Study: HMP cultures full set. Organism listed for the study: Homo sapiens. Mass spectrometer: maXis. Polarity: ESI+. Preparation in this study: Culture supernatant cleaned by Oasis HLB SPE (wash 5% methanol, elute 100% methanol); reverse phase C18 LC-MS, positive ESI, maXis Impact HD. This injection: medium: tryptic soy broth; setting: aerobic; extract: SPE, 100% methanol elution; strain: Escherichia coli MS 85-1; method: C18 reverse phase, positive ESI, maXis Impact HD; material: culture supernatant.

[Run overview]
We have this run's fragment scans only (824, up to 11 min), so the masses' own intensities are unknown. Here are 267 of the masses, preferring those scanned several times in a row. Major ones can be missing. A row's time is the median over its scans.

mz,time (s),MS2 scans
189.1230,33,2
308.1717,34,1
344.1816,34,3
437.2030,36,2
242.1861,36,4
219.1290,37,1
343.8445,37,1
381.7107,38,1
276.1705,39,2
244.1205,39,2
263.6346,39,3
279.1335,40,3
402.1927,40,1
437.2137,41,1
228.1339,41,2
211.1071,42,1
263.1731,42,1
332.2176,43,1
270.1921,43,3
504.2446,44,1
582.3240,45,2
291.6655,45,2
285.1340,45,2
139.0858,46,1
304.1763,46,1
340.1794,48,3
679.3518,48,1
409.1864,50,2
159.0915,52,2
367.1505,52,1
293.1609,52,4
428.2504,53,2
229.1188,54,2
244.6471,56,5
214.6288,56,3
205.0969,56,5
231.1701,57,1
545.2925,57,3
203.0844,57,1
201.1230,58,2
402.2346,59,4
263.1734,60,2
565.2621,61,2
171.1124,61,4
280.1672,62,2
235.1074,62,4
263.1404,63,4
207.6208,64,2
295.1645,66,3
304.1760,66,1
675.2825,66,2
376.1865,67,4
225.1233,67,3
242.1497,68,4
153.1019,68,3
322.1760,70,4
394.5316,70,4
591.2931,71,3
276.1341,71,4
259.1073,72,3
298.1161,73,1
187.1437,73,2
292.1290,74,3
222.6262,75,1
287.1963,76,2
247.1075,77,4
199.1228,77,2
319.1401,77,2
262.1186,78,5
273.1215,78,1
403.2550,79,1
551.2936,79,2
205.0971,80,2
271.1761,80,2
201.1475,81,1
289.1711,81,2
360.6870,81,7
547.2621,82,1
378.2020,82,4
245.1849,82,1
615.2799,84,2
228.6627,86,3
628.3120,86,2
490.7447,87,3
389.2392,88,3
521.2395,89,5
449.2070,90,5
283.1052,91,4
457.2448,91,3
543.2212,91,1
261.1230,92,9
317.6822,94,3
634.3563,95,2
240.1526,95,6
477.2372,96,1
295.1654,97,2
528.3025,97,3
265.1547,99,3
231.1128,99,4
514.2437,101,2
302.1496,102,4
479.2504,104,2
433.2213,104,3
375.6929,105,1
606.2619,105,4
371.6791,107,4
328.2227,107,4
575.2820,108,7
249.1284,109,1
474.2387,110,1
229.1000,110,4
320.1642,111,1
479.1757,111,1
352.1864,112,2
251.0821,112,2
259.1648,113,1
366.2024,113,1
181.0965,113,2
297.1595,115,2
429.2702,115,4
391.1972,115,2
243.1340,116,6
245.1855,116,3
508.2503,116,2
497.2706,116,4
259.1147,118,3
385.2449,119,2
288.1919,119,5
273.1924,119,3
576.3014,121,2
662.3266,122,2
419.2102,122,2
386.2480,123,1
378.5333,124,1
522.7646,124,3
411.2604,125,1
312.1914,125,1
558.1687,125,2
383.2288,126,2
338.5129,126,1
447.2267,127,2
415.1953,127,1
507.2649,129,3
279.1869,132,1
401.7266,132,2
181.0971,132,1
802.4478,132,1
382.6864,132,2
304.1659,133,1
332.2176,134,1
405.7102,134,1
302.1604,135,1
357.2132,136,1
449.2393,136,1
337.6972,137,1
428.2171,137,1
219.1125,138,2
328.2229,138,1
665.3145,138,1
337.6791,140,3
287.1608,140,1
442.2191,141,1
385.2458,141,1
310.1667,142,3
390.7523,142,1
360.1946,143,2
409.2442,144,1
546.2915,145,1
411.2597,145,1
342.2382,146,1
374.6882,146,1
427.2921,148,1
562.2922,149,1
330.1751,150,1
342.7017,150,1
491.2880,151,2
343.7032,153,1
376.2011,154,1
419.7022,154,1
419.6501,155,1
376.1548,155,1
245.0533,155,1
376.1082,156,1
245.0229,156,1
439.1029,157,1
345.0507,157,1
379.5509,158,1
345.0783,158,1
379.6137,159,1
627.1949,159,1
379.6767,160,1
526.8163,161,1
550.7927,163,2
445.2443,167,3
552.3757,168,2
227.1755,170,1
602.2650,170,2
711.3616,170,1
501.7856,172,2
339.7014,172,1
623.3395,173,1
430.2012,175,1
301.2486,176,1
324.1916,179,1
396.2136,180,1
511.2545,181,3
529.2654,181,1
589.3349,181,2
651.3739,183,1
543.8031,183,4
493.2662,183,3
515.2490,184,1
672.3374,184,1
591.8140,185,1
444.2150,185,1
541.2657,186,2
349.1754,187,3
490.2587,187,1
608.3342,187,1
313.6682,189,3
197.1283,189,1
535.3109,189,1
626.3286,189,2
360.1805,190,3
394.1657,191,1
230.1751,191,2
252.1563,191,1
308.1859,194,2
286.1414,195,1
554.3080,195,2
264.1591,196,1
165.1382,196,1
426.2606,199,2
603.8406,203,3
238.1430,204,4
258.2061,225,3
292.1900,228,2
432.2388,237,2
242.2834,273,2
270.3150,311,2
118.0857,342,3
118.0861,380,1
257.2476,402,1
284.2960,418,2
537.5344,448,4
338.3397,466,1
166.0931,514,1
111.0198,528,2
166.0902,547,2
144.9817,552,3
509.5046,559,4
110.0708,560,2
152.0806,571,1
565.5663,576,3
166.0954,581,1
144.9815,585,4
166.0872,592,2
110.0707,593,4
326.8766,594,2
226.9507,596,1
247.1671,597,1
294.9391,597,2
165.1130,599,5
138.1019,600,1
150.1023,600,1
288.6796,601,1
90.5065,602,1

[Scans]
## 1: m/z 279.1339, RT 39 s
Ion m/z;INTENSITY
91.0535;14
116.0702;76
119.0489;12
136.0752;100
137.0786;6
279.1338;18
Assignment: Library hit: tyrosyl-proline; C14H18N2O4; [M+H]+; O=C(O)C1CCCN1C(=O)C(N)Cc1ccc(O)cc1. Class: Organic acids and derivatives / Carboxylic acids and derivatives.
Fragment ions: 279.1338: C14H19N2O4+ (precursor); 136.0752: C8H10NO+ tyrosine immonium; 119.0489: C8H7O+ loss of C6H12N2O3; 116.0702: C5H10NO2+ from *N1CCCC1C(=O)O; 91.0535: C7H7+ benzyl/tropylium

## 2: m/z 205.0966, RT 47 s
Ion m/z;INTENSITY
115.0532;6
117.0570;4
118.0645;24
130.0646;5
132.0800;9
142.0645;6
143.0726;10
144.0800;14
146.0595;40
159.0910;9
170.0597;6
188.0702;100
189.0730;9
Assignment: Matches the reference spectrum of Tryptophan. Formula C11H12N2O2, ion [M+H]+, structure [nH]1cc(CC(N)C(=O)O)c2ccccc12. Compound class: Organoheterocyclic compounds > Indoles and derivatives.
Fragment ions: 188.0702: C11H10NO2+ loss of NH3; 170.0597: C11H8NO+ loss of H2O + NH3; 159.0910: C10H11N2+ tryptophan immonium; 146.0595: C9H8NO+ loss of C2H5NO; 144.0800: C10H10N+ loss of CH3NO2; 143.0726: C10H9N+•; 142.0645: C10H8N+ loss of CH5NO2; 132.0800: C9H10N+ from *Cc1c[nH]c2ccccc12; 130.0646: C9H8N+ indolylmethyl (quinolinium); 118.0645: C8H8N+ from *c1c[nH]c2ccccc12; 115.0532: C9H7+ loss of C2H6N2O2

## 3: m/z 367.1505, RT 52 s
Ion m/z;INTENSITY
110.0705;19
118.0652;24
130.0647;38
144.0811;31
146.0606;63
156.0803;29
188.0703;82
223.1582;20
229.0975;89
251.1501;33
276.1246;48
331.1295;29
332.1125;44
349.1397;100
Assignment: [M+H]+ of C17H22N2O7; probably 1-beta-D-Glucopyranosyl-L-tryptophan, NC(Cc1cn(C2OC(CO)C(O)C(O)C2O)c2ccccc12)C(=O)O or a near isomer.
Fragment ions: 349.1397: C17H21N2O6+ loss of H2O; 332.1125: C17H18NO6+ loss of H2O + NH3; 331.1295: C17H19N2O5+ loss of 2 H2O; 251.1501: C14H21NO3+•; 229.0975: C13H13N2O2+ loss of C4H10O5; 188.0703: C11H10NO2+ loss of C6H13NO5; 156.0803: C11H10N+; 144.0811: C10H10N+; 130.0647: C9H8N+; 118.0652: C8H8N+

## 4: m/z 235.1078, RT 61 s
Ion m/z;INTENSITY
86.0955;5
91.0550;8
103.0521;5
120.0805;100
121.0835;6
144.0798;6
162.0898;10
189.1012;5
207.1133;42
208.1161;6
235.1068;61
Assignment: [M+H]+ of C12H14N2O3; probably CYCLO(-PHE-SER), O=C1NC(Cc2ccccc2)C(=O)NC1CO or a near isomer. Likely class: Carboxylic acids and derivatives.
Fragment ions: 235.1068: C12H15N2O3+ (precursor); 207.1133: C11H15N2O2+ loss of CO; 189.1012: C11H13N2O+ loss of CH2O2; 162.0898: C10H12NO+ loss of C2H3NO2; 144.0798: C10H10N+ loss of C2H5NO3; 91.0550: C7H7+ loss of C5H8N2O3

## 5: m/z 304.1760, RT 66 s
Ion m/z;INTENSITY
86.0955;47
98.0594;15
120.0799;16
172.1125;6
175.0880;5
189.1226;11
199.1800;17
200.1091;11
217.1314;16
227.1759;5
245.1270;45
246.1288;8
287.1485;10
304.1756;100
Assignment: [M+H]+ of C15H21N5O2; a weak lead is N=C(N)NCCCC1NC(=O)C(Cc2ccccc2)NC1=O or something close to it.
Fragment ions: 304.1756: C15H22N5O2+ (precursor); 287.1485: C15H19N4O2+ loss of NH3; 245.1270: C14H17N2O2+ loss of CH5N3; 217.1314: C13H17N2O+ loss of C2H5N3O; 172.1125: C12H14N+ loss of C3H8N4O2; 98.0594: C5H8NO+; 86.0955: C5H12N+
Chance of each structure for C15H21N5O2 [M+H]+: 41% N=C(N)NCCCC1NC(=O)C(Cc2ccccc2)NC1=O; 59% not listed

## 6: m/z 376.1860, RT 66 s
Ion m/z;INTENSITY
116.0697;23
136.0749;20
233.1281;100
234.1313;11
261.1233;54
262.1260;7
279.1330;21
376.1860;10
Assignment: [M+H]+ of C19H25N3O5; probably Pro-Tyr-Pro, O=C(NC(Cc1ccc(O)cc1)C(=O)N1CCCC1C(=O)O)C1CCCN1 or a near isomer.
Fragment ions: 376.1860: C19H26N3O5+ (precursor); 279.1330: C14H19N2O4+ loss of C5H7NO; 261.1233: C14H17N2O3+ loss of C5H9NO2; 233.1281: C13H17N2O2+ loss of C6H9NO3; 136.0749: C8H10NO+; 116.0697: C5H10NO2+

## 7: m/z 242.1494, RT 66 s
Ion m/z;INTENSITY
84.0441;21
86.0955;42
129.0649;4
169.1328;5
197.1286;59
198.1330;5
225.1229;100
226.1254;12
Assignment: [M+H]+ of C11H19N3O3; a weak lead is CC(C)CC1NC(=O)C(CCC(N)=O)NC1=O or something close to it. Likely class: Carboxylic acids and derivatives.
Fragment ions: 225.1229: C11H17N2O3+ loss of NH3; 197.1286: C10H17N2O2+ loss of CH3NO; 169.1328: C9H17N2O+ loss of C2H3NO2; 129.0649: C5H9N2O2+ loss of C6H11NO; 86.0955: C5H12N+ loss of C6H8N2O3; 84.0441: C4H6NO+ loss of C7H14N2O2

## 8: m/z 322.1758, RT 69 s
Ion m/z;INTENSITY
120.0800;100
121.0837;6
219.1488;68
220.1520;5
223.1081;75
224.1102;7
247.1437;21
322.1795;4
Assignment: [M+H]+ of C16H23N3O4; probably Val-Phe-Gly, CC(C)C(N)C(=O)NC(Cc1ccccc1)C(=O)NCC(=O)O or a near isomer. Likely class: Polypeptides.
Fragment ions: 247.1437: C14H19N2O2+ loss of C2H5NO2; 223.1081: C11H15N2O3+ loss of C5H9NO; 219.1488: C13H19N2O+ loss of C3H5NO3

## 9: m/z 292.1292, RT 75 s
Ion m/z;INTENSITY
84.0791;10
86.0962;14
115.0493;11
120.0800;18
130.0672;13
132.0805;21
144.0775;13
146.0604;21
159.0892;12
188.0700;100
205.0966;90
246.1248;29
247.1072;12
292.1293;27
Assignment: [M+H]+ of C14H17N3O4; probably NC(CO)C(=O)NC(Cc1c[nH]c2ccccc12)C(=O)O or a near isomer. Likely class: Carboxylic acids and derivatives.
Fragment ions: 292.1293: C14H18N3O4+ (precursor); 247.1072: C13H15N2O3+ loss of CH3NO; 205.0966: C11H13N2O2+ loss of C3H5NO2; 188.0700: C11H10NO2+ loss of C3H8N2O2; 146.0604: C9H8NO+ loss of C5H10N2O3; 132.0805: C9H10N+ loss of C5H8N2O4; 115.0493: C4H7N2O2+ loss of C10H11NO2; 86.0962: C5H12N+; 84.0791: C5H10N+

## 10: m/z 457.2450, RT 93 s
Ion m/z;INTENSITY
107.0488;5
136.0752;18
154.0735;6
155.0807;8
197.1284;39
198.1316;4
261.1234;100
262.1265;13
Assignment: [M+H]+ of C24H32N4O5; a weak lead is Mabetailiamide, CC(C)C1NC(=O)C2CCCN2C(=O)C(Cc2ccc(O)cc2)NC(=O)C2CCCN2C1=O or something close to it. Likely class: Carboxylic acids and derivatives.
Fragment ions: 261.1234: C14H17N2O3+ loss of C10H16N2O2; 197.1284: C10H17N2O2+; 155.0807: C7H11N2O2+; 136.0752: C8H10NO+; 107.0488: C7H7O+

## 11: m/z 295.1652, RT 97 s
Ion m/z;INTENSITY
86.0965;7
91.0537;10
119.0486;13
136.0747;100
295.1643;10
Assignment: Level 2: H-Tyr-Leu-OH | C15H22N2O4 | [M+H]+ | CC(C)CC(NC(=O)C(N)Cc1ccc(O)cc1)C(=O)O The spectrum does not separate it from H-Tyr-Ile-OH (CCC(C)C(NC(=O)C(N)Cc1ccc(O)cc1)C(=O)O). Class: Organic acids and derivatives / Carboxylic acids and derivatives.
Fragment ions: 295.1643: C15H23N2O4+ (precursor); 136.0747: C8H10NO+ loss of C7H13NO3; 119.0486: C8H7O+ loss of C7H16N2O3; 91.0537: C7H7+; 86.0965: C5H12N+

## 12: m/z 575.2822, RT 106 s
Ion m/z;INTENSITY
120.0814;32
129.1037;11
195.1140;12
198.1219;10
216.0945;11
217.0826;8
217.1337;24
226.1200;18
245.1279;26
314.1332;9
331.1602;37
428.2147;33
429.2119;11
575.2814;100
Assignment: [M+H]+ of C27H38N6O8; probably NC(=O)CCC(NC(=O)C1CCCN1C(=O)C1CCCN1C(=O)C(N)Cc1ccccc1)C(=O)NC(CO)C(=O)O or a near isomer. Likely class: Polypeptides.
Fragment ions: 575.2814: C27H39N6O8+ (precursor); 429.2119: C22H29N4O5+ loss of C5H10N2O3; 331.1602: C13H23N4O6+; 314.1332: C13H20N3O6+; 245.1279: C14H17N2O2+; 217.1337: C13H17N2O+; 217.0826: C9H9N6O+; 216.0945: C6H12N6O3+•; 198.1219: C9H16N3O2+

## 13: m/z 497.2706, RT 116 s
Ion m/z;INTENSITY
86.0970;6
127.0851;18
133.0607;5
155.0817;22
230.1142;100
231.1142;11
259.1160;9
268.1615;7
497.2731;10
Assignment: [M+H]+ of C22H36N6O7; a weak lead is CCC(C)C(NC(=O)C1CCCN1C(=O)CN)C(=O)N1CCCC1C(=O)NC(CC(N)=O)C(=O)O or something close to it. Likely class: Polypeptides.
Fragment ions: 497.2731: C22H37N6O7+ (precursor); 231.1142: C18H15+; 155.0817: C7H11N2O2+; 133.0607: C4H9N2O3+; 127.0851: C6H11N2O+; 86.0970: C5H12N+

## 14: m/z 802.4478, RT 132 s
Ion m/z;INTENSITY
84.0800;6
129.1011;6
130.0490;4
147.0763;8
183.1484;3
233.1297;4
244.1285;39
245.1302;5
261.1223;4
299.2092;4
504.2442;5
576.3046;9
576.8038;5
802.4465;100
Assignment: [M+H]+ of C38H59N9O10; a weak lead is CC(NC(=O)C(N)CCCCN)C(=O)NC(C(=O)N1CCCC1C(=O)NC(Cc1ccc(O)cc1)C(=O)N1CCCC1C(=O)NC(CCC(N)=O)C(=O)O)C(C)C or something close to it.
Fragment ions: 802.4465: C38H60N9O10+ (precursor); 299.2092: C19H27N2O+; 261.1223: C14H17N2O3+; 233.1297: C18H17+; 183.1484: C10H19N2O+; 147.0763: C5H11N2O3+; 130.0490: C5H8NO3+; 129.1011: C6H13N2O+; 84.0800: C5H10N+

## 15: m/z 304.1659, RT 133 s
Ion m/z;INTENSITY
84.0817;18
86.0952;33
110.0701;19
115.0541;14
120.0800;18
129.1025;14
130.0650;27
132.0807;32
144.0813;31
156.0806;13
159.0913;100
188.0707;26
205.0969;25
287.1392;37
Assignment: [M+H]+ of C16H21N3O3; a weak lead is tryptophylvaline, CC(C)C(NC(=O)C(N)Cc1c[nH]c2ccccc12)C(=O)O or something close to it. Likely class: Carboxylic acids and derivatives.
Fragment ions: 287.1392: C16H19N2O3+ loss of NH3; 205.0969: C11H13N2O2+ loss of C5H9NO; 188.0707: C11H10NO2+ loss of C5H12N2O; 159.0913: C10H11N2+ loss of C6H11NO3; 156.0806: C11H10N+ loss of C5H12N2O3; 144.0813: C10H10N+ loss of C6H12N2O3; 132.0807: C9H10N+ loss of C7H12N2O3; 130.0650: C9H8N+ loss of C7H14N2O3; 129.1025: C6H13N2O+ loss of C10H9NO2; 115.0541: C9H7+ loss of C7H15N3O3; 110.0701: C5H8N3+ loss of C11H14O3; 86.0952: C5H12N+

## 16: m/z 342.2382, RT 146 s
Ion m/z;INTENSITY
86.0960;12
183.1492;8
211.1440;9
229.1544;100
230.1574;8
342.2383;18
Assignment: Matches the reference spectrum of diprotin A. Formula C17H31N3O4, ion [M+H]+, structure CCC(C)C(N)C(=O)N1CCCC1C(=O)NC(C(=O)O)C(C)CC. Stereochemistry is not determined. Class: Organic acids and derivatives / Carboxylic acids and derivatives.
Fragment ions: 342.2383: C17H32N3O4+ (precursor); 229.1544: C11H21N2O3+ loss of C6H11NO; 211.1440: C11H19N2O2+ loss of C6H13NO2; 183.1492: C10H19N2O+ loss of C7H13NO3; 86.0960: C5H12N+

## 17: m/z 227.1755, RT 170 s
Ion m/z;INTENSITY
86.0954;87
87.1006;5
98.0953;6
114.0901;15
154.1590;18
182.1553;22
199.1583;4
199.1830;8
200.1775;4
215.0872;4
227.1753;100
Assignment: [M+H]+ of C12H22N2O2; a weak lead is Cyclo(L-leucyl-leucyl), CC(C)CC1NC(=O)C(CC(C)C)NC1=O or something close to it. Likely class: Carboxylic acids and derivatives.
Fragment ions: 227.1753: C12H23N2O2+ (precursor); 154.1590: C10H20N+ loss of C2H3NO2; 114.0901: C6H12NO+ loss of C6H11NO; 98.0953: C6H12N+ loss of C6H11NO2; 86.0954: C5H12N+ loss of C7H11NO2

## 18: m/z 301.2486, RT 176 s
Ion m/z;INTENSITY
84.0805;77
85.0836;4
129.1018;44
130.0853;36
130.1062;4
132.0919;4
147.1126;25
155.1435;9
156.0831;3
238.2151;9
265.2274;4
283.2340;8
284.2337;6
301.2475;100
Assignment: [M+H]+ of C16H32N2O3; best candidate, uncertain: Lys-C10:0, CCCCCCCCCC(=O)NC(CCCCN)C(=O)O. Likely class: Carboxylic acids and derivatives.
Fragment ions: 301.2475: C16H33N2O3+ (precursor); 265.2274: C16H29N2O+ loss of 2 H2O; 238.2151: C15H28NO+ loss of CH5NO2; 147.1126: C6H15N2O2+ loss of C10H18O; 130.0853: C6H12NO2+ loss of C10H21NO; 129.1018: C6H13N2O+ loss of C10H20O2; 84.0805: C5H10N+
Chance of each structure for C16H32N2O3 [M+H]+: 63% Lys-C10:0, CCCCCCCCCC(=O)NC(CCCCN)C(=O)O; 37% not listed

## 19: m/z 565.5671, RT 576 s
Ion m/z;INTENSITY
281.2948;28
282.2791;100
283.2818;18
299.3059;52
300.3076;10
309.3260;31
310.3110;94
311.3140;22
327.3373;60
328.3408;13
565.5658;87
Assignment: [M+H]+ of C36H72N2O2; probably N-[2-(hexadecanoylamino)ethyl]octadecanamide, CCCCCCCCCCCCCCCCCC(=O)NCCNC(=O)CCCCCCCCCCCCCCC or a near isomer. Likely class: Fatty Acyls.
Fragment ions: 565.5658: C36H73N2O2+ (precursor); 327.3373: C20H43N2O+; 310.3110: C20H40NO+; 309.3260: C20H41N2+; 299.3059: C18H39N2O+; 282.2791: C18H36NO+; 281.2948: C18H37N2+

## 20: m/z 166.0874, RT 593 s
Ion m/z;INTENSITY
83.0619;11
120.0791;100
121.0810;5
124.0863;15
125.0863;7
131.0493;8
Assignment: [M+H]+ of C9H11NO2; best candidate, uncertain: Phenylalanine, NC(Cc1ccccc1)C(=O)O. This scan alone may not settle the call.
Fragment ions: 131.0493: C9H7O+ loss of H2O + NH3
Chance of each structure for C9H11NO2 [M+H]+: 62% Phenylalanine, NC(Cc1ccccc1)C(=O)O; 38% not listed

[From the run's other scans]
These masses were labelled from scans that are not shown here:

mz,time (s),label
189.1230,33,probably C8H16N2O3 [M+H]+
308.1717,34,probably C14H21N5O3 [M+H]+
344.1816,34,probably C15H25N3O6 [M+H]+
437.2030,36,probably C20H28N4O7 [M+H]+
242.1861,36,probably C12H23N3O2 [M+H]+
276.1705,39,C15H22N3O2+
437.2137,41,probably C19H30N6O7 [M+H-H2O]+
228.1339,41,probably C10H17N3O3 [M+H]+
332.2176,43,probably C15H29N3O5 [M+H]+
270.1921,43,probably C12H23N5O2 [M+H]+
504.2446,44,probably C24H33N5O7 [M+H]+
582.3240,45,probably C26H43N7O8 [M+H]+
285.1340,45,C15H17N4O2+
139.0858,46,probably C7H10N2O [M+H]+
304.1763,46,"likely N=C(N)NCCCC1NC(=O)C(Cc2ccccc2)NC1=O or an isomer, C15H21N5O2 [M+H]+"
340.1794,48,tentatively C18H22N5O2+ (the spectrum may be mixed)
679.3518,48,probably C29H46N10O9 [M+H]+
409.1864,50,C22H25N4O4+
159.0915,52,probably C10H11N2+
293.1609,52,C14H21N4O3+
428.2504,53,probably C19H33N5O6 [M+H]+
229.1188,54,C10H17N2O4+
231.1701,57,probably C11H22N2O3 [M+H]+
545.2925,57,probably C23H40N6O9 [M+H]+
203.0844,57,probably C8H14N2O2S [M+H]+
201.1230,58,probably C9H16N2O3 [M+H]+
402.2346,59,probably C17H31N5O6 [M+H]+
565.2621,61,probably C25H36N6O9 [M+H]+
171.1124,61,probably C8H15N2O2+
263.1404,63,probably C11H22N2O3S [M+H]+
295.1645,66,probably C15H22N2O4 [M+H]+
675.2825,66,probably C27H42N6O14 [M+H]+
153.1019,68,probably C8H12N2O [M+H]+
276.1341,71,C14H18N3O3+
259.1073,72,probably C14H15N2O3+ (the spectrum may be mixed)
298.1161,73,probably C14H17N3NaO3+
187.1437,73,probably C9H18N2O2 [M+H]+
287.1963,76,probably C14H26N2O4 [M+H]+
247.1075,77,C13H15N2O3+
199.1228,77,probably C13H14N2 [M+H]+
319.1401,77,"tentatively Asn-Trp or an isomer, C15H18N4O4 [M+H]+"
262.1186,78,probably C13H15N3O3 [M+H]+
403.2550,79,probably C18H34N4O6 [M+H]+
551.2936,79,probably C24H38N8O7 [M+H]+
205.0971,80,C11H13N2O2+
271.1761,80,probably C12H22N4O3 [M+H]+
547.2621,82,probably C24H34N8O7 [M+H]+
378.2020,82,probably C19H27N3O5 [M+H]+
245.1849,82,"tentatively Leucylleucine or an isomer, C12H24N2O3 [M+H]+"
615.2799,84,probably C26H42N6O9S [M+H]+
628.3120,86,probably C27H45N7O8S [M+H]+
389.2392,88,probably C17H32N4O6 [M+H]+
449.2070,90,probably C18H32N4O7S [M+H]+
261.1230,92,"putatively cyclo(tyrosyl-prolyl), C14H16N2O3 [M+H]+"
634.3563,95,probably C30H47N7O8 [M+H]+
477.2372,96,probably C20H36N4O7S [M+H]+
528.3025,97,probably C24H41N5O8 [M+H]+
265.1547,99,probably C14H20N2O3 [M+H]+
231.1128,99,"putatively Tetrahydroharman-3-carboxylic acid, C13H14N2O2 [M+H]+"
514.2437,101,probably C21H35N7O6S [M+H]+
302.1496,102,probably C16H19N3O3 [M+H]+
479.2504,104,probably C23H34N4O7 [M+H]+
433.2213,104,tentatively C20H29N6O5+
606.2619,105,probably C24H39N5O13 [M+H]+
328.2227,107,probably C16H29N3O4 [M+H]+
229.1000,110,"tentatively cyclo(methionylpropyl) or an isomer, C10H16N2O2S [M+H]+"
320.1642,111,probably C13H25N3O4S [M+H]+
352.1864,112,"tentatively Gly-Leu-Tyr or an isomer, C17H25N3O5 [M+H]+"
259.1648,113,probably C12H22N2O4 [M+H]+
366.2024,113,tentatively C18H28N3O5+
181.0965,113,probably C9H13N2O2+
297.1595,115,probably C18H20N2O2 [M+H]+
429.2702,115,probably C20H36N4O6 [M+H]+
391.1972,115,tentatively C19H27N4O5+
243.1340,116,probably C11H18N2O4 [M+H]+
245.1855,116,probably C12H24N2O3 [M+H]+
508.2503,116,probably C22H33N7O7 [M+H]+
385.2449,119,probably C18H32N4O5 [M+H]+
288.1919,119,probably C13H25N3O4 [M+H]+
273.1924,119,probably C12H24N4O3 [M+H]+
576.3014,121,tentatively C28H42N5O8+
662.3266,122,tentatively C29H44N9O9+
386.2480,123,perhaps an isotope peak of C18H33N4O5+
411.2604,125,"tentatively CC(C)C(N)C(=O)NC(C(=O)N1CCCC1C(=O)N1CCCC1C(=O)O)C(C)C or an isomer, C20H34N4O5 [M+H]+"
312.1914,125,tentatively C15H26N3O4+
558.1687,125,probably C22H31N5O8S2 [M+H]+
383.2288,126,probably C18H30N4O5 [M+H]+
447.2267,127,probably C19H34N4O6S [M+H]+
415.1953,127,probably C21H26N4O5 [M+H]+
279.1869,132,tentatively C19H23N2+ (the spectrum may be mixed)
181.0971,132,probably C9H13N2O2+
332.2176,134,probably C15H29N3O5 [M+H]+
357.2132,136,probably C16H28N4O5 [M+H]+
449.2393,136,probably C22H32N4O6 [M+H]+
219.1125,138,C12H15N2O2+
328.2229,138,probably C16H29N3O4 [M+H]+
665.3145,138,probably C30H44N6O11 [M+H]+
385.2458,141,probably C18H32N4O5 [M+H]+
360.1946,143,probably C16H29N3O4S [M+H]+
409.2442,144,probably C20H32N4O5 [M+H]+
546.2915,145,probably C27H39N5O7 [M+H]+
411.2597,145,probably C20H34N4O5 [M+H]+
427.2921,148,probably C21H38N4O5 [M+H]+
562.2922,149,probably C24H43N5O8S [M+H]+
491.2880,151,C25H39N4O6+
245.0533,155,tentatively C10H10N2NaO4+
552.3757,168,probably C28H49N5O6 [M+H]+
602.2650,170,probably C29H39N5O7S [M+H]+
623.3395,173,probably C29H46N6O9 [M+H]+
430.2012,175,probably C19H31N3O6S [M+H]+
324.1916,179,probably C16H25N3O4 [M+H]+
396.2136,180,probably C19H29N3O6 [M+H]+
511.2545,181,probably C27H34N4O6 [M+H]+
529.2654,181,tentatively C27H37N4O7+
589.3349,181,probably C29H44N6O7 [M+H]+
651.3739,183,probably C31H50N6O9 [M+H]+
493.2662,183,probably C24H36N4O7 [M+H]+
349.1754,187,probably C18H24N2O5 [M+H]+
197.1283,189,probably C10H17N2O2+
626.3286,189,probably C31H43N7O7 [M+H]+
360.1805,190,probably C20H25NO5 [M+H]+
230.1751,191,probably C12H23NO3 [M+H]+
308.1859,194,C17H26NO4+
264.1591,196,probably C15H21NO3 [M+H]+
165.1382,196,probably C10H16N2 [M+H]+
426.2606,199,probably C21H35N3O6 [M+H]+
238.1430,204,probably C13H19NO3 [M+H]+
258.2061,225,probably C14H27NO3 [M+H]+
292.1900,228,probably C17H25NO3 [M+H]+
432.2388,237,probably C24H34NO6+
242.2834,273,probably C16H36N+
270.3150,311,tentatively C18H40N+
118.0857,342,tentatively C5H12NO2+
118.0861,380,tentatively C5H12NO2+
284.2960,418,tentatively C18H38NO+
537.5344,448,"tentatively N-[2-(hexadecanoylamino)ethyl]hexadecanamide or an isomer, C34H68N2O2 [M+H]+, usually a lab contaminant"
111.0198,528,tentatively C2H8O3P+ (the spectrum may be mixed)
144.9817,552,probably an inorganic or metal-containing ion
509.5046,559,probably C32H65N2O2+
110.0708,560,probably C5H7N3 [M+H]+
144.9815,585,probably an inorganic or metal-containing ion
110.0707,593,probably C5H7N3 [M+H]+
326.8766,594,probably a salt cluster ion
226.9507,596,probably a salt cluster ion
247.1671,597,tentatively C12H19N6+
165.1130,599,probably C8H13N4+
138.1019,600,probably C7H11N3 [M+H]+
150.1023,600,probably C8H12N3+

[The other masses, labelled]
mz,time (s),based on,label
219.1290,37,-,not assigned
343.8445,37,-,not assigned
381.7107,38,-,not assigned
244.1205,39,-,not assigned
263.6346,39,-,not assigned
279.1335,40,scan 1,"putatively tyrosyl-proline, C14H18N2O4 [M+H]+"
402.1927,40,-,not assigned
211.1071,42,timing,probably [M+H-NH3]+ of the molecule that gives 228.1339 (C10H17N3O3)
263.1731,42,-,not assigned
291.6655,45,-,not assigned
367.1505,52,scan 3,"likely 1-beta-D-Glucopyranosyl-L-tryptophan or an isomer, C17H22N2O7 [M+H]+"
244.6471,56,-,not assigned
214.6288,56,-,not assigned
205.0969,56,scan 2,"putatively Tryptophan, C11H12N2O2 [M+H]+"
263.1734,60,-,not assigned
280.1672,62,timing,probably [M+NH4]+ of the molecule that gives 263.1404 (C11H22N2O3S)
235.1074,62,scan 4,"likely CYCLO(-PHE-SER) or an isomer, C12H14N2O3 [M+H]+"
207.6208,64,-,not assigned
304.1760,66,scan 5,"tentatively N=C(N)NCCCC1NC(=O)C(Cc2ccccc2)NC1=O or an isomer, C15H21N5O2 [M+H]+"
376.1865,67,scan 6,"likely Pro-Tyr-Pro or an isomer, C19H25N3O5 [M+H]+"
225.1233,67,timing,probably [M+H-NH3]+ of the molecule that gives 242.1497 (tentatively CC(C)CC1NC(=O)C(CCC(N)=O)NC1=O or an isomer)
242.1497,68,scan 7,"tentatively CC(C)CC1NC(=O)C(CCC(N)=O)NC1=O or an isomer, C11H19N3O3 [M+H]+"
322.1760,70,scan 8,"likely Val-Phe-Gly or an isomer, C16H23N3O4 [M+H]+"
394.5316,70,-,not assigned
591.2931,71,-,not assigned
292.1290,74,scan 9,"likely NC(CO)C(=O)NC(Cc1c[nH]c2ccccc12)C(=O)O or an isomer, C14H17N3O4 [M+H]+"
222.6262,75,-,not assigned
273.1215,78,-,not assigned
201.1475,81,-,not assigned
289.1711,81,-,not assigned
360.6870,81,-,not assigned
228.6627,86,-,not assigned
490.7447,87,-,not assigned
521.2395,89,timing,probably [2M+H]+ of the molecule that gives 261.1230 (putatively cyclo(tyrosyl-prolyl))
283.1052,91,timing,probably [M+Na]+ of the molecule that gives 261.1230 (putatively cyclo(tyrosyl-prolyl))
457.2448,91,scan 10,"tentatively Mabetailiamide or an isomer, C24H32N4O5 [M+H]+"
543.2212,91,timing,probably [2M+Na]+ of the molecule that gives 261.1230 (putatively cyclo(tyrosyl-prolyl))
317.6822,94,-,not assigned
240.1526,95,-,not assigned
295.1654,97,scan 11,"putatively H-Tyr-Leu-OH or an isomer, C15H22N2O4 [M+H]+"
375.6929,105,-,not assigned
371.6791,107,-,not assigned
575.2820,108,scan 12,"likely NC(=O)CCC(NC(=O)C1CCCN1C(=O)C1CCCN1C(=O)C(N)Cc1ccccc1)C(=O)NC(CO)C(=O)O or an isomer, C27H38N6O8 [M+H]+"
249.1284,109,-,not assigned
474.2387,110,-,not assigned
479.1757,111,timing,probably [2M+Na]+ of the molecule that gives 229.1000 (tentatively cyclo(methionylpropyl) or an isomer)
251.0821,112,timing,probably [M+Na]+ of the molecule that gives 229.1000 (tentatively cyclo(methionylpropyl) or an isomer)
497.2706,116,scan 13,"tentatively CCC(C)C(NC(=O)C1CCCN1C(=O)CN)C(=O)N1CCCC1C(=O)NC(CC(N)=O)C(=O)O or an isomer, C22H36N6O7 [M+H]+"
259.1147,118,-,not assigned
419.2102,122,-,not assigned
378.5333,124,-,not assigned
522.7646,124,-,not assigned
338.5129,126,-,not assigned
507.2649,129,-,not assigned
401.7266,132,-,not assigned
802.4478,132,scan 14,"tentatively CC(NC(=O)C(N)CCCCN)C(=O)NC(C(=O)N1CCCC1C(=O)NC(Cc1ccc(O)cc1)C(=O)N1CCCC1C(=O)NC(CCC(N)=O)C(=O)O)C(C)C or an isomer, C38H59N9O10 [M+H]+"
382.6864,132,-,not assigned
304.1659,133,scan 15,"tentatively tryptophylvaline or an isomer, C16H21N3O3 [M+H]+"
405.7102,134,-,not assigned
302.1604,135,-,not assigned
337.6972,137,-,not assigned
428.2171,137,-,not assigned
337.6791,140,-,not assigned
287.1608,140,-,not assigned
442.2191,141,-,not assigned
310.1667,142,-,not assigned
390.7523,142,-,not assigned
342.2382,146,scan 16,"putatively diprotin A or an isomer, C17H31N3O4 [M+H]+"
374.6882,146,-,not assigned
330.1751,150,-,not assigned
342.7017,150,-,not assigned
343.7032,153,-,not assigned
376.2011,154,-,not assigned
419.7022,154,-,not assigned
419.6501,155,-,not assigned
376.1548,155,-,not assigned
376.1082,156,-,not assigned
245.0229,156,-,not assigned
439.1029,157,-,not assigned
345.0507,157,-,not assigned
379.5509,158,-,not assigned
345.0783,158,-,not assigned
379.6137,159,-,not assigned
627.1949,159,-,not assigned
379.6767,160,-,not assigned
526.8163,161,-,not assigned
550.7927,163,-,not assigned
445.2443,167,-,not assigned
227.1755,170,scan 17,"tentatively Cyclo(L-leucyl-leucyl) or an isomer, C12H22N2O2 [M+H]+"
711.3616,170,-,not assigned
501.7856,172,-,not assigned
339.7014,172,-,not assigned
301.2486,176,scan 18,"tentatively Lys-C10:0, C16H32N2O3 [M+H]+"
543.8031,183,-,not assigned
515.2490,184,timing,probably [M+Na]+ of the molecule that gives 493.2662 (C24H36N4O7)
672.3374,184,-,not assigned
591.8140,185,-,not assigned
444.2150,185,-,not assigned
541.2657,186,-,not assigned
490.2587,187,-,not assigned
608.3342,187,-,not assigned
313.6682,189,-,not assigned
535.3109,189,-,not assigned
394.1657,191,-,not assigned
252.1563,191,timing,probably [M+Na]+ of the molecule that gives 230.1751 (C12H23NO3)
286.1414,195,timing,probably [M+Na]+ of the molecule that gives 264.1591 (C15H21NO3)
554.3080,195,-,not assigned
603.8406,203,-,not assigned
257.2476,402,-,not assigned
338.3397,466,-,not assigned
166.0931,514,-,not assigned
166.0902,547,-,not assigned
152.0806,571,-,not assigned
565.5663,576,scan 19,"likely N-[2-(hexadecanoylamino)ethyl]octadecanamide or an isomer, C36H72N2O2 [M+H]+, usually a lab contaminant"
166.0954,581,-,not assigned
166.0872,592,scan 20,"tentatively Phenylalanine, C9H11NO2 [M+H]+"
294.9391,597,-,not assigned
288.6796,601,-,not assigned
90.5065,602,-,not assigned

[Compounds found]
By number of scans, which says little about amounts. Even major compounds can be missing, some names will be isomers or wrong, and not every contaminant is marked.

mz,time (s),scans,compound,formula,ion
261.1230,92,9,putatively cyclo(tyrosyl-prolyl),C14H16N2O3,[M+H]+
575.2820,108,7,likely NC(=O)CCC(NC(=O)C1CCCN1C(=O)C1CCCN1C(=O)C(N)Cc1ccccc1)C(=O)NC(CO)C(=O)O or an isomer,C27H38N6O8,[M+H]+
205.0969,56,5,putatively Tryptophan,C11H12N2O2,[M+H]+
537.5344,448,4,"tentatively N-[2-(hexadecanoylamino)ethyl]hexadecanamide or an isomer, usually a lab contaminant",C34H68N2O2,[M+H]+
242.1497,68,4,tentatively CC(C)CC1NC(=O)C(CCC(N)=O)NC1=O or an isomer,C11H19N3O3,[M+H]+
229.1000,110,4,tentatively cyclo(methionylpropyl) or an isomer,C10H16N2O2S,[M+H]+
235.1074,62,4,likely CYCLO(-PHE-SER) or an isomer,C12H14N2O3,[M+H]+
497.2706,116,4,tentatively CCC(C)C(NC(=O)C1CCCN1C(=O)CN)C(=O)N1CCCC1C(=O)NC(CC(N)=O)C(=O)O or an isomer,C22H36N6O7,[M+H]+
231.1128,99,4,putatively Tetrahydroharman-3-carboxylic acid,C13H14N2O2,[M+H]+
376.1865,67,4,likely Pro-Tyr-Pro or an isomer,C19H25N3O5,[M+H]+
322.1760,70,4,likely Val-Phe-Gly or an isomer,C16H23N3O4,[M+H]+
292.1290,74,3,likely NC(CO)C(=O)NC(Cc1c[nH]c2ccccc12)C(=O)O or an isomer,C14H17N3O4,[M+H]+
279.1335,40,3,putatively tyrosyl-proline,C14H18N2O4,[M+H]+
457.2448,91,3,tentatively Mabetailiamide or an isomer,C24H32N4O5,[M+H]+
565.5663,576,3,"likely N-[2-(hexadecanoylamino)ethyl]octadecanamide or an isomer, usually a lab contaminant",C36H72N2O2,[M+H]+
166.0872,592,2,tentatively Phenylalanine,C9H11NO2,[M+H]+
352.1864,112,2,tentatively Gly-Leu-Tyr or an isomer,C17H25N3O5,[M+H]+
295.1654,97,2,putatively H-Tyr-Leu-OH or an isomer,C15H22N2O4,[M+H]+
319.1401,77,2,tentatively Asn-Trp or an isomer,C15H18N4O4,[M+H]+
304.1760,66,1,tentatively N=C(N)NCCCC1NC(=O)C(Cc2ccccc2)NC1=O or an isomer,C15H21N5O2,[M+H]+
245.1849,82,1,tentatively Leucylleucine or an isomer,C12H24N2O3,[M+H]+
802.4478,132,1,tentatively CC(NC(=O)C(N)CCCCN)C(=O)NC(C(=O)N1CCCC1C(=O)NC(Cc1ccc(O)cc1)C(=O)N1CCCC1C(=O)NC(CCC(N)=O)C(=O)O)C(C)C or an isomer,C38H59N9O10,[M+H]+
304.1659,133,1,tentatively tryptophylvaline or an isomer,C16H21N3O3,[M+H]+
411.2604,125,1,tentatively CC(C)C(N)C(=O)NC(C(=O)N1CCCC1C(=O)N1CCCC1C(=O)O)C(C)C or an isomer,C20H34N4O5,[M+H]+
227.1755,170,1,tentatively Cyclo(L-leucyl-leucyl) or an isomer,C12H22N2O2,[M+H]+
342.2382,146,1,putatively diprotin A or an isomer,C17H31N3O4,[M+H]+
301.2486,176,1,tentatively Lys-C10:0,C16H32N2O3,[M+H]+
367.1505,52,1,likely 1-beta-D-Glucopyranosyl-L-tryptophan or an isomer,C17H22N2O7,[M+H]+